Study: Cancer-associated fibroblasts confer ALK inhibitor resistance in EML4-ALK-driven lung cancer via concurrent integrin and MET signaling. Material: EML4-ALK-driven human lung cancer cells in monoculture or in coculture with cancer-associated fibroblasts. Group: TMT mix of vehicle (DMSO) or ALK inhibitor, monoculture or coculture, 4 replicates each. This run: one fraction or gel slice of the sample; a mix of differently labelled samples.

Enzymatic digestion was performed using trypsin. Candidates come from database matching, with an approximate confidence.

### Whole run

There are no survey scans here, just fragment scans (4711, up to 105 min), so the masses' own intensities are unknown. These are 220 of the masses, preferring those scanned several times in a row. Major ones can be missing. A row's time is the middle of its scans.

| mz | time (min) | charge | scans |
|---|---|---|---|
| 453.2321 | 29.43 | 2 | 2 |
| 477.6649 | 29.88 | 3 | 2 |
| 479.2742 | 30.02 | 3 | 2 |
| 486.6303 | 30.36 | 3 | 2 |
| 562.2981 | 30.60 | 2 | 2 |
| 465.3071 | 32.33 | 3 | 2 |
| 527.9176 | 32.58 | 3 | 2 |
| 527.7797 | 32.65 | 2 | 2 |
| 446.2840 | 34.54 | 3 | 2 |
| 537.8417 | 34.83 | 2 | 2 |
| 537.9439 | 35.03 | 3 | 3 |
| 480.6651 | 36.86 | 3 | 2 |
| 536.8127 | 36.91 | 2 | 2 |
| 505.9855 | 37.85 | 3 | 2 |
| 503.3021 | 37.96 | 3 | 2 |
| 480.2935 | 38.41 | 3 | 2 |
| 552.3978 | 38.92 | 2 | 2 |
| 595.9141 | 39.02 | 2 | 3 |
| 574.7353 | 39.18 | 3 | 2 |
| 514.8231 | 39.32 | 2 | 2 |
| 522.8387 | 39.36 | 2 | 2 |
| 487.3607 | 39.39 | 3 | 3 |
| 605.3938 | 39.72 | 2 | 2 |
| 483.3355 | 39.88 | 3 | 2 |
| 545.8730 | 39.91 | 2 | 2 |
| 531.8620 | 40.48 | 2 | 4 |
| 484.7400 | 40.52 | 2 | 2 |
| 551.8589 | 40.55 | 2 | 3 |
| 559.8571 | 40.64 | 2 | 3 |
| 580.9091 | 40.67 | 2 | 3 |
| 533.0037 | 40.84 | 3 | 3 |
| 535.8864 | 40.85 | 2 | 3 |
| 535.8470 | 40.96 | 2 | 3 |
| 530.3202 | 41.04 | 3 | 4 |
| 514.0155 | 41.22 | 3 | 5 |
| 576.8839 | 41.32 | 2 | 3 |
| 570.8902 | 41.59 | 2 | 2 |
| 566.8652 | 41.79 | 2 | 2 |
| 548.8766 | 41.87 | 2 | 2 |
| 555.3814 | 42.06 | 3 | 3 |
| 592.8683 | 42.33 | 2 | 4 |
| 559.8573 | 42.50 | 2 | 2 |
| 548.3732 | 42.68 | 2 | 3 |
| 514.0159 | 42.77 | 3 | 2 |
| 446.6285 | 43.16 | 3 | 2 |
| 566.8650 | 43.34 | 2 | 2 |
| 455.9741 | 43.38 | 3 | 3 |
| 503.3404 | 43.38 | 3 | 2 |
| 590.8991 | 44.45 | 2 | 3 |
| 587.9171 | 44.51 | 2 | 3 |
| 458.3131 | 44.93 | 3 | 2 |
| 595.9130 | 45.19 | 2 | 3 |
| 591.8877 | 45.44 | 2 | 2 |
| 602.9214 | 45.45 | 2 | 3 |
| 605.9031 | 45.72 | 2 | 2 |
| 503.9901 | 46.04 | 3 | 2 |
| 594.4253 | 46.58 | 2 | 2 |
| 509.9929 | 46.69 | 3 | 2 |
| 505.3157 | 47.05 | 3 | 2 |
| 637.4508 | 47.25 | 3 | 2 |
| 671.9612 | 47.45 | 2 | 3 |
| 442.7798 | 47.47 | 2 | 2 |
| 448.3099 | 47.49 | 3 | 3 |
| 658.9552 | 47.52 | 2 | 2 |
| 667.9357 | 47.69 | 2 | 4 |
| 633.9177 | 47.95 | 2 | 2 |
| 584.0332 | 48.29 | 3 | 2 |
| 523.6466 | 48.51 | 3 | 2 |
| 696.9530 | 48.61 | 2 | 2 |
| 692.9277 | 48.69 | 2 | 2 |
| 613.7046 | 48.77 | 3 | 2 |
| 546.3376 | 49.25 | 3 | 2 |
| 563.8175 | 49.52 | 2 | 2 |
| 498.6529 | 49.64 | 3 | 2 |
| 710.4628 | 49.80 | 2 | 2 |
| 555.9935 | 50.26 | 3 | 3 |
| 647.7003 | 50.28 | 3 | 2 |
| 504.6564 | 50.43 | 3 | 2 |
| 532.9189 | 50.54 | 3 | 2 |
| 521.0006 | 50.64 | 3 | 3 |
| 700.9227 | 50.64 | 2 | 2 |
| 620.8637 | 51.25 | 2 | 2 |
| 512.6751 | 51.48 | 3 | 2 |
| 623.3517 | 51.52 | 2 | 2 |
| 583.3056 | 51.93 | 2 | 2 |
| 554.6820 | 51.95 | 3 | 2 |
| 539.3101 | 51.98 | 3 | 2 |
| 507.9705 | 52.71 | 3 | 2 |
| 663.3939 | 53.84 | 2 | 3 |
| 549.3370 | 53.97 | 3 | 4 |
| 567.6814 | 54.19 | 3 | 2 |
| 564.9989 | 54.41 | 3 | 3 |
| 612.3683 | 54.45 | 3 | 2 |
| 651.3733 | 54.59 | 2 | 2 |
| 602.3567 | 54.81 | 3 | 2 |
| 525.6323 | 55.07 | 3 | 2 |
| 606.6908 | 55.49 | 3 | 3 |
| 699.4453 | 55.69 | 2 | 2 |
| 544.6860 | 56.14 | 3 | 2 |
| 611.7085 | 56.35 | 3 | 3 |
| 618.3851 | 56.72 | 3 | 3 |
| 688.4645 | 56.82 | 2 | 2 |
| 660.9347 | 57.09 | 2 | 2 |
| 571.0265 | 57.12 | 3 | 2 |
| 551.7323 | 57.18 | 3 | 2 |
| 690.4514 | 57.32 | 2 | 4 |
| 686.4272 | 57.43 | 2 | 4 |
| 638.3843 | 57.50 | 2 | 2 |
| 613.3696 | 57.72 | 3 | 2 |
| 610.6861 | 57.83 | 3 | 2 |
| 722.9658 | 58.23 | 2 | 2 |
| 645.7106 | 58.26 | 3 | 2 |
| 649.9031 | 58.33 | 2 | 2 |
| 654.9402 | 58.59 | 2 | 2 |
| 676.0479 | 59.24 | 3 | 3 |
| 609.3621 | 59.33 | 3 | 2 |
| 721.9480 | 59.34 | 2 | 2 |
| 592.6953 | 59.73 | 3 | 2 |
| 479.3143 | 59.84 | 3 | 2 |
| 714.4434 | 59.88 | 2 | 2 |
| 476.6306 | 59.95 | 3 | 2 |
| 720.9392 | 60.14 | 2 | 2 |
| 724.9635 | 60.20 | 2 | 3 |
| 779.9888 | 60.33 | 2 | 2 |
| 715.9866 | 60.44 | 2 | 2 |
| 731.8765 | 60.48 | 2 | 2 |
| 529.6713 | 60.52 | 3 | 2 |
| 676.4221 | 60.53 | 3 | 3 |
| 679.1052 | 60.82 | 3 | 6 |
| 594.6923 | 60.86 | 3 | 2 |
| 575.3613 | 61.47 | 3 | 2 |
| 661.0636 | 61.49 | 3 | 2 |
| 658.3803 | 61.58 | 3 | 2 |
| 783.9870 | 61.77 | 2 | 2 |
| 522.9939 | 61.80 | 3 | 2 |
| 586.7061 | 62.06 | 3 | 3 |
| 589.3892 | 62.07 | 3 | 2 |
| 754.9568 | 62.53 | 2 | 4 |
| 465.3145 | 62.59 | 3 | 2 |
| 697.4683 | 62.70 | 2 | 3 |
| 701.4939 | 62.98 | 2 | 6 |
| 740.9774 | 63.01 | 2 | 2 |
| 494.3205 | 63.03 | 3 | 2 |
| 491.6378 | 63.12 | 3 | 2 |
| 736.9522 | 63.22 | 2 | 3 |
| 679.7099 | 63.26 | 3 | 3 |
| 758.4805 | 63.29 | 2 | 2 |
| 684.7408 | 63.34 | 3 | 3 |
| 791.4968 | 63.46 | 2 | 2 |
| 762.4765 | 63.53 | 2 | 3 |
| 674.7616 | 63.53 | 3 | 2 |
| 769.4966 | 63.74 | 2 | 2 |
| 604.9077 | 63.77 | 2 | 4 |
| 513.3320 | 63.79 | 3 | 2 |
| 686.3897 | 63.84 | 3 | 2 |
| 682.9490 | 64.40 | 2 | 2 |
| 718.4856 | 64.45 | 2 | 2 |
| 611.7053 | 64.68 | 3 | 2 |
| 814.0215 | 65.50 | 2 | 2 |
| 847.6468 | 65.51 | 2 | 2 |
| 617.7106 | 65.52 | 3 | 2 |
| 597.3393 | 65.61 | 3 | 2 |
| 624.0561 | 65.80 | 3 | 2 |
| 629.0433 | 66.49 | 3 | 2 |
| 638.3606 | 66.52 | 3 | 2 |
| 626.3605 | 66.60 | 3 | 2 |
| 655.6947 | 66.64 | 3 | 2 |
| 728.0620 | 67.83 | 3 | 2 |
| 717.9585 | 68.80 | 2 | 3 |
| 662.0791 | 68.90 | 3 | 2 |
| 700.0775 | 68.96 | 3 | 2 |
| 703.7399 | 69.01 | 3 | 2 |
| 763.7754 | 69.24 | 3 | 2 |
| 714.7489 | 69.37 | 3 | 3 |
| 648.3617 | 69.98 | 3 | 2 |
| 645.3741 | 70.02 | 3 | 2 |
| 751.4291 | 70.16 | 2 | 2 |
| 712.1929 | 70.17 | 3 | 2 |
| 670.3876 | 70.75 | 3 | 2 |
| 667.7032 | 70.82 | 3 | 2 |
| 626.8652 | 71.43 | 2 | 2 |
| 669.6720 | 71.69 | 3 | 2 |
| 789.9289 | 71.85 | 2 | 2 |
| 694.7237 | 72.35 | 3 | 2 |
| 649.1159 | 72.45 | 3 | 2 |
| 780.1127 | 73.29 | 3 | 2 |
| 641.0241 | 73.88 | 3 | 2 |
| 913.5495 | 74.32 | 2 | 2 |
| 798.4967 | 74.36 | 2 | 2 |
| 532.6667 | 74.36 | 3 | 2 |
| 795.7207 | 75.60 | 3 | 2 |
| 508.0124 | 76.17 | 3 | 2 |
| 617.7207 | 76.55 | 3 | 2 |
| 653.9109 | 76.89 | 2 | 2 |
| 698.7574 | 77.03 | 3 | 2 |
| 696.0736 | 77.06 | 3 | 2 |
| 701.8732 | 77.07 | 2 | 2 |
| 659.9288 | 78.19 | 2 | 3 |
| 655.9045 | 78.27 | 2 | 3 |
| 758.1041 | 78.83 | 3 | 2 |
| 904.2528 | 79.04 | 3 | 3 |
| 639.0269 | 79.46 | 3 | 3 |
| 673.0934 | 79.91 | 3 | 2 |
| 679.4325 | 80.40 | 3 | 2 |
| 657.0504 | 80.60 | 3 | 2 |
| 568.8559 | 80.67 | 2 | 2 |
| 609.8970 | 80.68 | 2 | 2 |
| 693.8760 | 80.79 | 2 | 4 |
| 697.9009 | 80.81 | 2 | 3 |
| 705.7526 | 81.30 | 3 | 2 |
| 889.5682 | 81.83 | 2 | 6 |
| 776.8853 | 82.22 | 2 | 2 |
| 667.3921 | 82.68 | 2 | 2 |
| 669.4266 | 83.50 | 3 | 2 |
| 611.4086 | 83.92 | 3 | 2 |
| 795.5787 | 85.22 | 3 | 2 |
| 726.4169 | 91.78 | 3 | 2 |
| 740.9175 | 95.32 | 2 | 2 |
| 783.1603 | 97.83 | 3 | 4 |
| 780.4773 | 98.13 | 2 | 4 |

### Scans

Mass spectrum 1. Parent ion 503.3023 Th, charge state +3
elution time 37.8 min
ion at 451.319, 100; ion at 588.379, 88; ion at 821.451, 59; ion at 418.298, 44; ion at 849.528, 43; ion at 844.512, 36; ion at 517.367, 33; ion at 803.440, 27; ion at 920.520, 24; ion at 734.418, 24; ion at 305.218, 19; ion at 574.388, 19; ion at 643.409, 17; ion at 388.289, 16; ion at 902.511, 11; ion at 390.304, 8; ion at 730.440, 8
Peak labels: [(451.32, "y1"), (588.38, "y2"), (418.30, "b1"), (517.37, "b2"), (574.39, "b3"), (734.42, "b4"), (821.45, "b5"), (920.52, "b6"), (803.44, "b5-18"), (902.51, "b6-18"), (390.30, "a1")]
Proposed sequence: (+304.21)-IVGC(+57.02)SVHK(+304.21), probability 0.99
Source protein: Heterogeneous nuclear ribonucleoproteins C1/C2 (HNRNPC, P07910) (or a close relative)

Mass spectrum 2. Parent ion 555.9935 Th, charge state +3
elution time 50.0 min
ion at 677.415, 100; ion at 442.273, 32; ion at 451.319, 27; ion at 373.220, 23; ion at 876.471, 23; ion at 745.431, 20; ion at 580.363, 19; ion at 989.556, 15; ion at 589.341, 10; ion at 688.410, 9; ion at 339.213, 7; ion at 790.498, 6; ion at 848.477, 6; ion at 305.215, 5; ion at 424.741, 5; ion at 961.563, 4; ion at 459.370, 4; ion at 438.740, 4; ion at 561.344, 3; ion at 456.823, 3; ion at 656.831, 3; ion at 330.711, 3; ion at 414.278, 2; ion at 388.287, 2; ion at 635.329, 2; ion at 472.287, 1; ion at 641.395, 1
Peak labels: [(451.32, "y1"), (580.36, "y2"), (677.42, "y3"), (339.21, "y3(2+)"), (790.50, "y4"), (442.27, "b1"), (589.34, "b2"), (688.41, "b3"), (745.43, "b4"), (373.22, "b4(2+)"), (876.47, "b5"), (438.74, "b5(2+)"), (989.56, "b6"), (414.28, "a1"), (561.34, "a2"), (848.48, "a5"), (961.56, "a6"), (305.22, "intact tag")]
Proposed sequence: (+304.21)-HFVGMLPEK(+304.21), probability 0.99
Source protein: Destrin (DSTN, P60981)

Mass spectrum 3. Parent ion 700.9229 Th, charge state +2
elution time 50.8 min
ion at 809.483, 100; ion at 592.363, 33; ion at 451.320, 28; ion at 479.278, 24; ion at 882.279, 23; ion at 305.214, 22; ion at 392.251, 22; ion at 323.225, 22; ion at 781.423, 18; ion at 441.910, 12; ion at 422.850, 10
Peak labels: [(451.32, "y1"), (809.48, "y4"), (392.25, "b1"), (479.28, "b2"), (592.36, "b3"), (305.21, "intact tag")]
Proposed sequence: (+304.21)-SSLPNFK(+304.21), probability 0.90
Source protein: Sorting nexin-6 (SNX6, Q9UNH7)

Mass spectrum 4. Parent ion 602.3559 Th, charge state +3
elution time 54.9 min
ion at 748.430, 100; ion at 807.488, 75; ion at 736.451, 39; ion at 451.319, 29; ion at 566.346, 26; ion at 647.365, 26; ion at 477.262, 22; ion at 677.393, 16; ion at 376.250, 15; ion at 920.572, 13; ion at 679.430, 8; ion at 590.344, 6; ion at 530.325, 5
Peak labels: [(451.32, "y1"), (566.35, "y2"), (679.43, "y3"), (736.45, "y4"), (807.49, "y5"), (920.57, "y6"), (376.25, "b1"), (530.33, "b3"), (677.39, "b4"), (748.43, "b5")]
Proposed sequence: (+304.21)-APGFAHLAGLDK(+304.21), probability 0.99
Source protein: NADH dehydrogenase [ubiquinone] iron-sulfur protein 2, mitochondrial (NDUFS2, O75306)

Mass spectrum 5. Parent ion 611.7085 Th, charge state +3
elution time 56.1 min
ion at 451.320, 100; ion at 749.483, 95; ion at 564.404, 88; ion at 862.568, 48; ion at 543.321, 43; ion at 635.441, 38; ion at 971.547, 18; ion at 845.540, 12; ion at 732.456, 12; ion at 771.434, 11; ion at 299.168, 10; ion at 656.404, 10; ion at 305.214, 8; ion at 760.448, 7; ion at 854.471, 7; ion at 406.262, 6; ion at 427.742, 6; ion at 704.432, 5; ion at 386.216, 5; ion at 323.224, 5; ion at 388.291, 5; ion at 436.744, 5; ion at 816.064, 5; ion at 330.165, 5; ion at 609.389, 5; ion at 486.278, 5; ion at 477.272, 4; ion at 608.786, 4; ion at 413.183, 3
Peak labels: [(451.32, "y1"), (564.40, "y2"), (635.44, "y3"), (749.48, "y4"), (862.57, "y5"), (406.26, "b1"), (543.32, "b2"), (656.40, "b3"), (771.43, "b4"), (386.22, "b4(2+)"), (436.74, "b5(2+)"), (971.55, "b6"), (486.28, "b6(2+)"), (732.46, "y4-17"), (845.54, "y5-17"), (854.47, "b5-18"), (427.74, "b5-18(2+)"), (477.27, "b6-18(2+)"), (330.17, "int(IDT)"), (305.21, "intact tag")]
Proposed sequence: (+304.21)-THIDTVINALK(+304.21), probability 0.99
Source protein: AP-2 complex subunit alpha-1 (AP2A1, O95782)

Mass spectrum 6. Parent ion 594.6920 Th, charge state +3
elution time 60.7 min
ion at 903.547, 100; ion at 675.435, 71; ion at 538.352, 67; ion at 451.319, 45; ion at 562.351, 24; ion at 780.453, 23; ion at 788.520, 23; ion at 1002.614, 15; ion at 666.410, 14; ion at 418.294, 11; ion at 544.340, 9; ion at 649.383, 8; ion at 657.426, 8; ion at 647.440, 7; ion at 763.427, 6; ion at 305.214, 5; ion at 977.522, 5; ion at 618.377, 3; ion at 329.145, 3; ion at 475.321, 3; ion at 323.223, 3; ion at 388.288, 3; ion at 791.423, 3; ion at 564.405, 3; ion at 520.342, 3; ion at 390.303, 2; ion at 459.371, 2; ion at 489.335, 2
Peak labels: [(451.32, "y1"), (538.35, "y2"), (666.41, "y3"), (780.45, "y4"), (418.29, "b1"), (475.32, "b2"), (562.35, "b3"), (675.44, "b4"), (788.52, "b5"), (903.55, "b6"), (1002.61, "b7"), (520.34, "y2-18"), (649.38, "y3-17"), (763.43, "y4-17"), (977.52, "y6-17"), (544.34, "b3-18"), (657.43, "b4-18"), (390.30, "a1"), (647.44, "a4"), (329.15, "int(DVN)"), (305.21, "intact tag")]
Proposed sequence: (+304.21)-IGSLIDVNQSK(+304.21), probability 0.99
Source protein: Protein mago nashi homolog 2 (MAGOHB, Q96A72) (or a close relative)

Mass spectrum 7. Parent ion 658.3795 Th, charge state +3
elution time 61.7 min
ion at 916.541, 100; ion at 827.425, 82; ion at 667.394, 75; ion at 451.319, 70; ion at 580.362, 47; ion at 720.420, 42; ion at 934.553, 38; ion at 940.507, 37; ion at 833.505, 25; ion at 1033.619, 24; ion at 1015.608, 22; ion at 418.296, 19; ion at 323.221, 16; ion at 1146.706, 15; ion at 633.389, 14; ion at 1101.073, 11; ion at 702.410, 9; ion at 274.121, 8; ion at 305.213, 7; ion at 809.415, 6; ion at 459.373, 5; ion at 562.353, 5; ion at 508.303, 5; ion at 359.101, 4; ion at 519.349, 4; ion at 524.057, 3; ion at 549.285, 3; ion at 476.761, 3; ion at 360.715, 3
Peak labels: [(451.32, "y1"), (580.36, "y2"), (667.39, "y3"), (827.43, "y4"), (940.51, "y5"), (418.30, "b1"), (519.35, "b2"), (633.39, "b3"), (720.42, "b4"), (833.51, "b5"), (934.55, "b6"), (1033.62, "b7"), (1146.71, "b8"), (562.35, "y2-18"), (809.42, "y4-18"), (702.41, "b4-18"), (916.54, "b6-18"), (1015.61, "b7-18"), (274.12, "int(LC(+57.02))"), (305.21, "intact tag")]
Proposed sequence: (+304.21)-ITNSLTVLC(+57.02)SEK(+304.21), probability 0.99
Source protein: Eukaryotic translation initiation factor 3 subunit J (EIF3J, O75822)

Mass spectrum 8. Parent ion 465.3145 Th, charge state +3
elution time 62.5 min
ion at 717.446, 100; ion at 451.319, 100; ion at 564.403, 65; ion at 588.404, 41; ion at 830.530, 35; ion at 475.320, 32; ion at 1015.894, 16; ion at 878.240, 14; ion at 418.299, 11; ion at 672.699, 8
Peak labels: [(451.32, "y1"), (564.40, "y2"), (418.30, "b1"), (475.32, "b2"), (588.40, "b3"), (717.45, "b4"), (830.53, "b5")]
Proposed sequence: (+304.21)-IGIEIIK(+304.21), probability 0.99
Source protein: 60 kDa heat shock protein, mitochondrial (HSPD1, P10809)

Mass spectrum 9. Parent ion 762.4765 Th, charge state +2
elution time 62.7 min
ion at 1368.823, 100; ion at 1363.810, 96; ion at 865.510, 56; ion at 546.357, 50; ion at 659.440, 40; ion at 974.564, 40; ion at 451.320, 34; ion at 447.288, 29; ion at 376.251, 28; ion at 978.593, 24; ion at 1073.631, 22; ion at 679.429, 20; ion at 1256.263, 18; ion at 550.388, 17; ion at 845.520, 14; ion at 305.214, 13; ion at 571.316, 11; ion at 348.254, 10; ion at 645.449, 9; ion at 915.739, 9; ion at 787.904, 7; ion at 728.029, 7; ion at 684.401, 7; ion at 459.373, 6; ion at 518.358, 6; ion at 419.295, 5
Peak labels: [(451.32, "y1"), (550.39, "y2"), (679.43, "y3"), (865.51, "y4"), (978.59, "y5"), (376.25, "b1"), (447.29, "b2"), (546.36, "b3"), (659.44, "b4"), (845.52, "b5"), (974.56, "b6"), (1073.63, "b7"), (348.25, "a1"), (419.30, "a2"), (518.36, "a3"), (305.21, "intact tag")]
Proposed sequence: (+304.21)-AAVLWEVK(+304.21), probability 0.99
Source protein: All-trans-retinol dehydrogenase [NAD(+)] ADH1B (ADH1B, P00325)

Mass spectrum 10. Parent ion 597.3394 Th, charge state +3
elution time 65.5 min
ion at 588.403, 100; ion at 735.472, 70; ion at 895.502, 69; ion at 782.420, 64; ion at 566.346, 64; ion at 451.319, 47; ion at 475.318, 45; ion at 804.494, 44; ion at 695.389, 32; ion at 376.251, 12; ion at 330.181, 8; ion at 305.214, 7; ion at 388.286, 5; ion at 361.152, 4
Peak labels: [(451.32, "y1"), (566.35, "y2"), (695.39, "y3"), (782.42, "y4"), (376.25, "b1"), (475.32, "b2"), (588.40, "b3"), (735.47, "b4"), (895.50, "b5"), (361.15, "int(C(+57.02)LS)"), (305.21, "intact tag")]
Proposed sequence: (+304.21)-AVLFC(+57.02)LSEDK(+304.21), probability 0.99
Source protein: Cofilin-1 (CFL1, P23528)

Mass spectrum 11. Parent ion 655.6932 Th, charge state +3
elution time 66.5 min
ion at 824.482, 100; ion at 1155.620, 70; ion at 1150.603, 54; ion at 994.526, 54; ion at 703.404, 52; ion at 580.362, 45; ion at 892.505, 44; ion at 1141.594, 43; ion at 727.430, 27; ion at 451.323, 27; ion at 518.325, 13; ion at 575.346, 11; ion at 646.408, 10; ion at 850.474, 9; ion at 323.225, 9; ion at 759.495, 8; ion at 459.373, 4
Peak labels: [(451.32, "y1"), (580.36, "y2"), (727.43, "y3"), (824.48, "y4"), (518.33, "b2"), (575.35, "b3"), (703.40, "b4"), (850.47, "b5"), (994.53, "b7"), (1141.59, "b8")]
Proposed sequence: (+304.21)-NVGQFSGFPFEK(+304.21), probability 0.99
Source protein: Protein DEK (DEK, P35659)

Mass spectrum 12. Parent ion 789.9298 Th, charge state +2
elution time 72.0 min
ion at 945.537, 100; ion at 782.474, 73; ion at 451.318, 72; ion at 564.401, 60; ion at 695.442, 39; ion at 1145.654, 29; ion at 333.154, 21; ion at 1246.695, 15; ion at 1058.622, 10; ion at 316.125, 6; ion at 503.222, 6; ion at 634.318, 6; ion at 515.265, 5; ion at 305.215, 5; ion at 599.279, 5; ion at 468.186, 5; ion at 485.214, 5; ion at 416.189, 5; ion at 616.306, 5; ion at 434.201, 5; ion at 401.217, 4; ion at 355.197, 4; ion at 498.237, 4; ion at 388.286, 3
Peak labels: [(451.32, "y1"), (564.40, "y2"), (695.44, "y3"), (782.47, "y4"), (945.54, "y5"), (1058.62, "y6"), (1145.65, "y7"), (1246.70, "y8"), (333.15, "b3"), (434.20, "b4"), (634.32, "b6"), (316.13, "b3-17"), (416.19, "b4-18"), (503.22, "b5-18"), (616.31, "b6-18"), (305.22, "intact tag")]
Proposed sequence: NFATSLYSMIK(+304.21), probability 0.99
Source protein: Annexin A5 (ANXA5, P08758)

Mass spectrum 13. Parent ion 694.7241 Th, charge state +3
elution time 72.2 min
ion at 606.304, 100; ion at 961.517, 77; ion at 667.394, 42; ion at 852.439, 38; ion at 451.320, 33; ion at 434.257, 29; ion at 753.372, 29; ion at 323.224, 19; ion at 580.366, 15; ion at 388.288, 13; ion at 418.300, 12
Peak labels: [(451.32, "y1"), (580.37, "y2"), (667.39, "y3"), (434.26, "b1"), (606.30, "b3"), (753.37, "b4"), (852.44, "b5")]
Proposed sequence: (+304.21)-EGDFVLRFFSEK(+304.21), probability 0.99
Source protein: Calpain-1 catalytic subunit (CAPN1, P07384)

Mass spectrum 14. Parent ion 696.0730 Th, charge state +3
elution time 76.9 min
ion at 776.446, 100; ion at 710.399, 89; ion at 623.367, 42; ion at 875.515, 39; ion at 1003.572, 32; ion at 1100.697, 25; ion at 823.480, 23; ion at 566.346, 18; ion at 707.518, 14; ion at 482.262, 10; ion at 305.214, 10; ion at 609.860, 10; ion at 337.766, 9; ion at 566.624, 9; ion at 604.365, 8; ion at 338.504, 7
Peak labels: [(566.35, "y2"), (623.37, "y3"), (710.40, "y4"), (823.48, "y5"), (604.37, "b3"), (776.45, "b5"), (875.52, "b6"), (1003.57, "b7"), (305.21, "intact tag")]
Proposed sequence: (+304.21)-VAETAVQLFISGDK(+304.21), probability 0.99
Source protein: Eukaryotic peptide chain release factor subunit 1 (ETF1, P62495)

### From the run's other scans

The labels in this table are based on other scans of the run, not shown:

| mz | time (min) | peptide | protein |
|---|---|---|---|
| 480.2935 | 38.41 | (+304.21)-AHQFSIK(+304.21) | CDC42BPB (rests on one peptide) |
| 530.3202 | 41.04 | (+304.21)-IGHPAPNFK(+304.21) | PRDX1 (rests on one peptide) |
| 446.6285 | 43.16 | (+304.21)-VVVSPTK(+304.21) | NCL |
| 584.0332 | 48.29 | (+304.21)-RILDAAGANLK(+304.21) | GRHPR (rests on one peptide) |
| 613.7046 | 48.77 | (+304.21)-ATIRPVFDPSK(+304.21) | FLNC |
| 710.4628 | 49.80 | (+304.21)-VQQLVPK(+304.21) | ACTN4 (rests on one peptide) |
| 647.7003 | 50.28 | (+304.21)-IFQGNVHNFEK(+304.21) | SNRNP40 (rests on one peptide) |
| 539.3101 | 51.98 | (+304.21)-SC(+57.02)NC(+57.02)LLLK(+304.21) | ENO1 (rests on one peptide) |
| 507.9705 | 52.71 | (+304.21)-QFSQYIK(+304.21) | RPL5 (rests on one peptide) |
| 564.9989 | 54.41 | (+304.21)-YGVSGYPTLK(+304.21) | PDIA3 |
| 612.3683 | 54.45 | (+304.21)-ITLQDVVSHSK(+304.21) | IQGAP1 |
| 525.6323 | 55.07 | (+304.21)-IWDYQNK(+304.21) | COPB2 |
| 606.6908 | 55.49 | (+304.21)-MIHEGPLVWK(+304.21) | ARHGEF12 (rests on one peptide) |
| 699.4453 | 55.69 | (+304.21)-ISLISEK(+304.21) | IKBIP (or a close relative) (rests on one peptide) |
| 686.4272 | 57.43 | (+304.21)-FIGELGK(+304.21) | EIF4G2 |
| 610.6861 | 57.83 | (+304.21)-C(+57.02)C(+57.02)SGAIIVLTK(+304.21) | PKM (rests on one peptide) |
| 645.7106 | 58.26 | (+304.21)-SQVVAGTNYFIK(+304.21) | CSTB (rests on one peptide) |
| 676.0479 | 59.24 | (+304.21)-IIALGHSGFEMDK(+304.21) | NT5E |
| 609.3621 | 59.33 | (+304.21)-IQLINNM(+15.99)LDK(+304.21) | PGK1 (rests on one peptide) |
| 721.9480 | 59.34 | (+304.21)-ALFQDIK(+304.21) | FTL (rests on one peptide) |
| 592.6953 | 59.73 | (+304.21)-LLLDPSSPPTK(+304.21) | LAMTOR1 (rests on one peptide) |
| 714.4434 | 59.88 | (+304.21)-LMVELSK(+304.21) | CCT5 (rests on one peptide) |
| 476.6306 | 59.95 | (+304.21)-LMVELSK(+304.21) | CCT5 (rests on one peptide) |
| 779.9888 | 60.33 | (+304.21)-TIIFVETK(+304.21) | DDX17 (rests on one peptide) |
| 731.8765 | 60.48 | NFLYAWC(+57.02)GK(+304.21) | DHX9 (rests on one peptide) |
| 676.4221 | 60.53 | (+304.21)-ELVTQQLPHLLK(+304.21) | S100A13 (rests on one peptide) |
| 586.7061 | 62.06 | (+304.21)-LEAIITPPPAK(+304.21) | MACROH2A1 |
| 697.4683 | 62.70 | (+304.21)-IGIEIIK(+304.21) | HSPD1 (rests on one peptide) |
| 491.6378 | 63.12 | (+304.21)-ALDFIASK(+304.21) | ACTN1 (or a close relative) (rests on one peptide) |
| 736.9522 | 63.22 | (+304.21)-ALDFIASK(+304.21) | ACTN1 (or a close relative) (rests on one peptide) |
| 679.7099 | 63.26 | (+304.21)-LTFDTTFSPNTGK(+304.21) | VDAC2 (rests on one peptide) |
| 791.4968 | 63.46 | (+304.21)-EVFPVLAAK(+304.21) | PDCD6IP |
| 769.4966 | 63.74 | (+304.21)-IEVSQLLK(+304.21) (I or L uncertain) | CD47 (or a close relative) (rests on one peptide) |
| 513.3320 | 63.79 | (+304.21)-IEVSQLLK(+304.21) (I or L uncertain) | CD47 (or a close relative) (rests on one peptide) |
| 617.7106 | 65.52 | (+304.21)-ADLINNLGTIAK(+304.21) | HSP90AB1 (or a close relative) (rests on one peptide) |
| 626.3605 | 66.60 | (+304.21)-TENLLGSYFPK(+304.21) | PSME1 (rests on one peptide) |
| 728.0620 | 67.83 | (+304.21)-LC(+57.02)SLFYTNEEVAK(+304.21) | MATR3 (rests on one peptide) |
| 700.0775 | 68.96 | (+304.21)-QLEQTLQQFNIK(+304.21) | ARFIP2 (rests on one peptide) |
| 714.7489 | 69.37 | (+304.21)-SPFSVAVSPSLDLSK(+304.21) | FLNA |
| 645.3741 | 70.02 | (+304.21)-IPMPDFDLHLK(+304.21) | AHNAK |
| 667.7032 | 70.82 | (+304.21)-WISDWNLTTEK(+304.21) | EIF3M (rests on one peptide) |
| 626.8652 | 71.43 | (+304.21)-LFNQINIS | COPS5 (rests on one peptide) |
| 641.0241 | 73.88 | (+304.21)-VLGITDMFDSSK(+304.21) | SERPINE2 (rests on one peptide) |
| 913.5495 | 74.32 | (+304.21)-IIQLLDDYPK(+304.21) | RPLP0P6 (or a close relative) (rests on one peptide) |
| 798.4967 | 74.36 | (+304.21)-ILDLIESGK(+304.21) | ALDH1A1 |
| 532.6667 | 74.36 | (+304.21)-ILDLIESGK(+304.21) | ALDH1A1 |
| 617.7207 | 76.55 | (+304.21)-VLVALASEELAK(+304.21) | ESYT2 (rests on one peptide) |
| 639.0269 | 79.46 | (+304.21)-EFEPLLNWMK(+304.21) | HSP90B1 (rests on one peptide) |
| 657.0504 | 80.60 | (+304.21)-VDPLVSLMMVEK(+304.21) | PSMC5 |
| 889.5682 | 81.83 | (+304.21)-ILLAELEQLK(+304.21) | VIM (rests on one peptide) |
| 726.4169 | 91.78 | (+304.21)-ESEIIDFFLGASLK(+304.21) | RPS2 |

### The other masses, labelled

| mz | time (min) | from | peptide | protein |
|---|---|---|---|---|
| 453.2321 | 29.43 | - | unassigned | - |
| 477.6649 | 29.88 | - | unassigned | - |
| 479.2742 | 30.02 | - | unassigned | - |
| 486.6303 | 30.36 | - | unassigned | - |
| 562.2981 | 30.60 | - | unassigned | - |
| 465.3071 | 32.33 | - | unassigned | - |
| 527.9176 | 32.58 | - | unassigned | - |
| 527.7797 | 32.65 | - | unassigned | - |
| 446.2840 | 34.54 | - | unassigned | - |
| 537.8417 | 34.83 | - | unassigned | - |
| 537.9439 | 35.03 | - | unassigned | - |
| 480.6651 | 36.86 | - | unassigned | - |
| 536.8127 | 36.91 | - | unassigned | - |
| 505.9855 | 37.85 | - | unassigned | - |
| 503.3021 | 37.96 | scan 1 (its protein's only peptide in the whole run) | (+304.21)-IVGC(+57.02)SVHK(+304.21) | HNRNPC (or a close relative) (rests on one peptide) |
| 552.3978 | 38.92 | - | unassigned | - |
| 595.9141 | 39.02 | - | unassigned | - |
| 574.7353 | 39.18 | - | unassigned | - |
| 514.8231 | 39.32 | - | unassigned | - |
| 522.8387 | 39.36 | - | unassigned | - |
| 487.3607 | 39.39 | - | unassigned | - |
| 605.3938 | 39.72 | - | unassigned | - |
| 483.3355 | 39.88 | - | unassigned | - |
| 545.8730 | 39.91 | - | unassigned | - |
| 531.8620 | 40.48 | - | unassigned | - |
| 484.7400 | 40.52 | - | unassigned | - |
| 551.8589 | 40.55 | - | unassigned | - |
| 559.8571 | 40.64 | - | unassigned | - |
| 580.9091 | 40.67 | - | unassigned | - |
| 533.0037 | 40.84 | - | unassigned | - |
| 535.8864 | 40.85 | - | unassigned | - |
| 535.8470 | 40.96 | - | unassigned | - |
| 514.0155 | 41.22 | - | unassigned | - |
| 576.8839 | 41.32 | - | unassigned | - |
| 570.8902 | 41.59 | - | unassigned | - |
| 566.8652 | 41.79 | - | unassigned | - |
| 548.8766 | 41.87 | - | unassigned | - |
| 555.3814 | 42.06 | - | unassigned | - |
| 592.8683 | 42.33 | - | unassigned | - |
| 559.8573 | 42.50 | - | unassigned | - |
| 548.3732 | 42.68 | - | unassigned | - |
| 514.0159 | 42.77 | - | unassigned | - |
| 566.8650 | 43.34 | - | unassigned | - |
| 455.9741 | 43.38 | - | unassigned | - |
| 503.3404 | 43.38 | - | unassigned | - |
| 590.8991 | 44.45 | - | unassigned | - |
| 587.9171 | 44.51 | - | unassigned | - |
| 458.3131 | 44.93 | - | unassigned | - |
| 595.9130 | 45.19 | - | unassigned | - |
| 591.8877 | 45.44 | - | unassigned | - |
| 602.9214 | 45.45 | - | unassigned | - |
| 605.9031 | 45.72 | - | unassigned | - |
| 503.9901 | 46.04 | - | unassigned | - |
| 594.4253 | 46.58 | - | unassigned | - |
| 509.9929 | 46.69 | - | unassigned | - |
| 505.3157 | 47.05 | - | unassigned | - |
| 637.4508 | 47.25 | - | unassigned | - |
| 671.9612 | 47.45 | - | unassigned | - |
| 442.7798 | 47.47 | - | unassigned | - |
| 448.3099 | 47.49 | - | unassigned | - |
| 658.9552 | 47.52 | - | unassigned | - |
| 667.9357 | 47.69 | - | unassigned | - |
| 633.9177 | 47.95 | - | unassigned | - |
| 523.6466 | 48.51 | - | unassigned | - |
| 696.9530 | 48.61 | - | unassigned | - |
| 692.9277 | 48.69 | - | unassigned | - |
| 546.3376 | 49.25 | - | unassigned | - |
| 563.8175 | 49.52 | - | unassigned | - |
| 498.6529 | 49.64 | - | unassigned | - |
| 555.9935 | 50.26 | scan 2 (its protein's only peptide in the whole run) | (+304.21)-HFVGMLPEK(+304.21) | DSTN (rests on one peptide) |
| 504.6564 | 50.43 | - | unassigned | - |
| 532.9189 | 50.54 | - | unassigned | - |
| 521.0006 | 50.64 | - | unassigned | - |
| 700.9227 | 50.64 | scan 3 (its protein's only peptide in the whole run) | (+304.21)-SSLPNFK(+304.21) | SNX6 (rests on one peptide) |
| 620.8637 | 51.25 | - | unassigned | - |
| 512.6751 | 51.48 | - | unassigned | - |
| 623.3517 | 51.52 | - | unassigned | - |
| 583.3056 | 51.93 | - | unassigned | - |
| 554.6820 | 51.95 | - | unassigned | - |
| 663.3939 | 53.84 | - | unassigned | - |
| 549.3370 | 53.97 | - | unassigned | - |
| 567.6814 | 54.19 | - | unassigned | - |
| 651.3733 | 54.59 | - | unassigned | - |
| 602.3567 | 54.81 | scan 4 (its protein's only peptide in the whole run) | (+304.21)-APGFAHLAGLDK(+304.21) | NDUFS2 (rests on one peptide) |
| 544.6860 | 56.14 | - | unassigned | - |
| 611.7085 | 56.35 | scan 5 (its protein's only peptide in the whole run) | (+304.21)-THIDTVINALK(+304.21) | AP2A1 (rests on one peptide) |
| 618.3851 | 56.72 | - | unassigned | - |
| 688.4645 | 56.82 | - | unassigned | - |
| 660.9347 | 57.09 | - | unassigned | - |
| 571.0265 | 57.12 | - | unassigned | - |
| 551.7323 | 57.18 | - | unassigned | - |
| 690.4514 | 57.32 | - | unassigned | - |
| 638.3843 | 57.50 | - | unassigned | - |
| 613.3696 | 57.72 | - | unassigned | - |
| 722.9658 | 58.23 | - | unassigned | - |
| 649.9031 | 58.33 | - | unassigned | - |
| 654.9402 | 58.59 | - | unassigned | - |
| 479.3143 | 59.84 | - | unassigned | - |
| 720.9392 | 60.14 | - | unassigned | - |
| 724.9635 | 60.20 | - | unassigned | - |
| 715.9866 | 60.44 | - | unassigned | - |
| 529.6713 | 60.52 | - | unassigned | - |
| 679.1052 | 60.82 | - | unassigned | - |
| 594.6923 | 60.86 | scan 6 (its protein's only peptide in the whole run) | (+304.21)-IGSLIDVNQSK(+304.21) | MAGOHB (or a close relative) (rests on one peptide) |
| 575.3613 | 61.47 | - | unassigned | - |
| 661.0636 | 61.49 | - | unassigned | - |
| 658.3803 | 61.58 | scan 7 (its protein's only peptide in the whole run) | (+304.21)-ITNSLTVLC(+57.02)SEK(+304.21) | EIF3J (rests on one peptide) |
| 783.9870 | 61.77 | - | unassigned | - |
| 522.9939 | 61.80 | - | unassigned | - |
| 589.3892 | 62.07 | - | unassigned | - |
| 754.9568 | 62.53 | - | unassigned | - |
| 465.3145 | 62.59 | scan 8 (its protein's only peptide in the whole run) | (+304.21)-IGIEIIK(+304.21) | HSPD1 (rests on one peptide) |
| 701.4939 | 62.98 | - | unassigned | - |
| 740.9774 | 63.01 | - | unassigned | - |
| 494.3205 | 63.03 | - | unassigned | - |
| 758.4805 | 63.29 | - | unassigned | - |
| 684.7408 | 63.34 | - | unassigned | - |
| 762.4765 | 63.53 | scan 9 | (+304.21)-AAVLWEVK(+304.21) | ADH1B |
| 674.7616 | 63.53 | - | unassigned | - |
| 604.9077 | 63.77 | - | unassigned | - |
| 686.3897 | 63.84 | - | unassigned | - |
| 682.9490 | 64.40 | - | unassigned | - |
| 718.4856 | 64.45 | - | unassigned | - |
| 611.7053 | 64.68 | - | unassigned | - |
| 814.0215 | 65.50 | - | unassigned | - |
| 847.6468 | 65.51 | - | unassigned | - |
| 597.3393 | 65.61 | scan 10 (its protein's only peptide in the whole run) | (+304.21)-AVLFC(+57.02)LSEDK(+304.21) | CFL1 (rests on one peptide) |
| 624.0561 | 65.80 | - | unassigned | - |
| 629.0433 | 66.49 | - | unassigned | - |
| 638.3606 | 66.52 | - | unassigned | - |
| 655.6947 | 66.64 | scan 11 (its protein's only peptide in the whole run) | (+304.21)-NVGQFSGFPFEK(+304.21) | DEK (rests on one peptide) |
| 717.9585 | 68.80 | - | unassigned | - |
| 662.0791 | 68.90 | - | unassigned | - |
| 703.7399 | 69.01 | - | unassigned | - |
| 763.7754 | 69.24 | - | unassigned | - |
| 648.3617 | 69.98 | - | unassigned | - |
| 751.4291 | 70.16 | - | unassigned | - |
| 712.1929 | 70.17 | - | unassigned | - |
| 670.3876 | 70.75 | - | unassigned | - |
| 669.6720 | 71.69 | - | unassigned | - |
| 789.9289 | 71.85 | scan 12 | NFATSLYSMIK(+304.21) | ANXA5 |
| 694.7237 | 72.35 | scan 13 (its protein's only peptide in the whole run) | (+304.21)-EGDFVLRFFSEK(+304.21) | CAPN1 (rests on one peptide) |
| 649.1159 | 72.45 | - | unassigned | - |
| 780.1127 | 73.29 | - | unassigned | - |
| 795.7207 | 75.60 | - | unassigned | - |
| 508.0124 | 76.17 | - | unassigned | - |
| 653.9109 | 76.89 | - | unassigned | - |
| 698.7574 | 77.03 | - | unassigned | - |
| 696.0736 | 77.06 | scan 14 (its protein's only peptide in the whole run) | (+304.21)-VAETAVQLFISGDK(+304.21) | ETF1 (rests on one peptide) |
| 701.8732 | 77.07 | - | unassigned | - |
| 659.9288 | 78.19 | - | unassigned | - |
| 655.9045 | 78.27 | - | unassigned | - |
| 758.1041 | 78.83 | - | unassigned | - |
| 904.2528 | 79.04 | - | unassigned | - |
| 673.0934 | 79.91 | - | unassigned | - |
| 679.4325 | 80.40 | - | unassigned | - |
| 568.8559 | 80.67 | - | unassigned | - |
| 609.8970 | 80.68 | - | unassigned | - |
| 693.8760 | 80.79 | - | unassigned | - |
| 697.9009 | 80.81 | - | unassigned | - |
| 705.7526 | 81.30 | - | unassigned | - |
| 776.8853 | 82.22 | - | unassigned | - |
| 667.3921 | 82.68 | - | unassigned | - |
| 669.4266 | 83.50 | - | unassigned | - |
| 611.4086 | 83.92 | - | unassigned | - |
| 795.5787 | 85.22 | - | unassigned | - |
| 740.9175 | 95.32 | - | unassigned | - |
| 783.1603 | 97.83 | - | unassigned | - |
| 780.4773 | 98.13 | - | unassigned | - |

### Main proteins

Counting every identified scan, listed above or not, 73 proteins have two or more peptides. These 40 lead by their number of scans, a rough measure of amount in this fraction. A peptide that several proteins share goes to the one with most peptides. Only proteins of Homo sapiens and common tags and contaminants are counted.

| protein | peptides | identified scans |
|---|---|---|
| Filamin-A (FLNA, P21333) | 4 | 7 |
| Talin-1 (TLN1, Q9Y490) | 4 | 7 |
| Collagen alpha-3(VI) chain (COL6A3, P12111) | 4 | 5 |
| Uveal autoantigen with coiled-coil domains and ankyrin repeats (UACA, Q9BZF9) | 4 | 5 |
| Neuroblast differentiation-associated protein AHNAK (AHNAK, Q09666) | 3 | 5 |
| Aldehyde dehydrogenase 1A1 (ALDH1A1, P00352) | 2 | 5 |
| Core histone macro-H2A.1 (MACROH2A1, O75367) | 2 | 5 |
| Protein disulfide-isomerase A3 (PDIA3, P30101) | 2 | 4 |
| Programmed cell death 6-interacting protein (PDCD6IP, Q8WUM4) | 2 | 4 |
| 5'-nucleotidase (NT5E, P21589) | 2 | 4 |
| Long-chain-fatty-acid--CoA ligase 4 (ACSL4, O60488) | 3 | 3 |
| DNA topoisomerase 1 (TOP1, P11387) | 3 | 3 |
| Phosphoglucomutase-1 (PGM1, P36871) | 3 | 3 |
| UTP--glucose-1-phosphate uridylyltransferase (UGP2, Q16851) | 3 | 3 |
| Annexin A5 (ANXA5, P08758) | 3 | 3 |
| Collagen alpha-1(XII) chain (COL12A1, Q99715) | 2 | 3 |
| Protein disulfide-isomerase (P4HB, P07237) | 2 | 3 |
| Stalled ribosome sensor GCN1 (GCN1, Q92616) | 2 | 3 |
| THUMP domain-containing protein 1 (THUMPD1, Q9NXG2) | 2 | 3 |
| Prolow-density lipoprotein receptor-related protein 1 (LRP1, Q07954) | 2 | 3 |
| Ras GTPase-activating-like protein IQGAP1 (IQGAP1, P46940) | 2 | 3 |
| Protein O-glucosyltransferase 1 (POGLUT1, Q8NBL1) | 2 | 3 |
| 26S proteasome regulatory subunit 8 (PSMC5, P62195) | 2 | 3 |
| Bifunctional purine biosynthesis protein ATIC (ATIC, P31939) | 2 | 3 |
| Lupus La protein (SSB, P05455) | 2 | 3 |
| DNA-dependent protein kinase catalytic subunit (PRKDC, P78527) | 2 | 3 |
| Asparagine synthetase [glutamine-hydrolyzing] (ASNS, P08243) | 2 | 3 |
| Nucleolin (NCL, P19338) | 2 | 3 |
| All-trans-retinol dehydrogenase [NAD(+)] ADH1B (ADH1B, P00325) | 2 | 3 |
| FACT complex subunit SPT16 (SUPT16H, Q9Y5B9) | 2 | 3 |
| Small ribosomal subunit protein uS5 (RPS2, P15880) | 2 | 3 |
| V-type proton ATPase catalytic subunit A (ATP6V1A, P38606) | 2 | 3 |
| Alpha-2-macroglobulin (A2M, Q7SIH1, Bos taurus), a common contaminant | 2 | 3 |
| Importin-5 (IPO5, O00410) | 2 | 2 |
| Galectin-8 (LGALS8, O00214) | 2 | 2 |
| N-alpha-acetyltransferase 15, NatA auxiliary subunit (NAA15, Q9BXJ9) | 2 | 2 |
| Procollagen-lysine,2-oxoglutarate 5-dioxygenase 2 (PLOD2, O00469) | 2 | 2 |
| Prolyl endopeptidase (PREP, P48147) | 2 | 2 |
| Transmembrane protein 214 (TMEM214, Q6NUQ4) | 2 | 2 |
| Cullin-4B (CUL4B, Q13620) | 2 | 2 |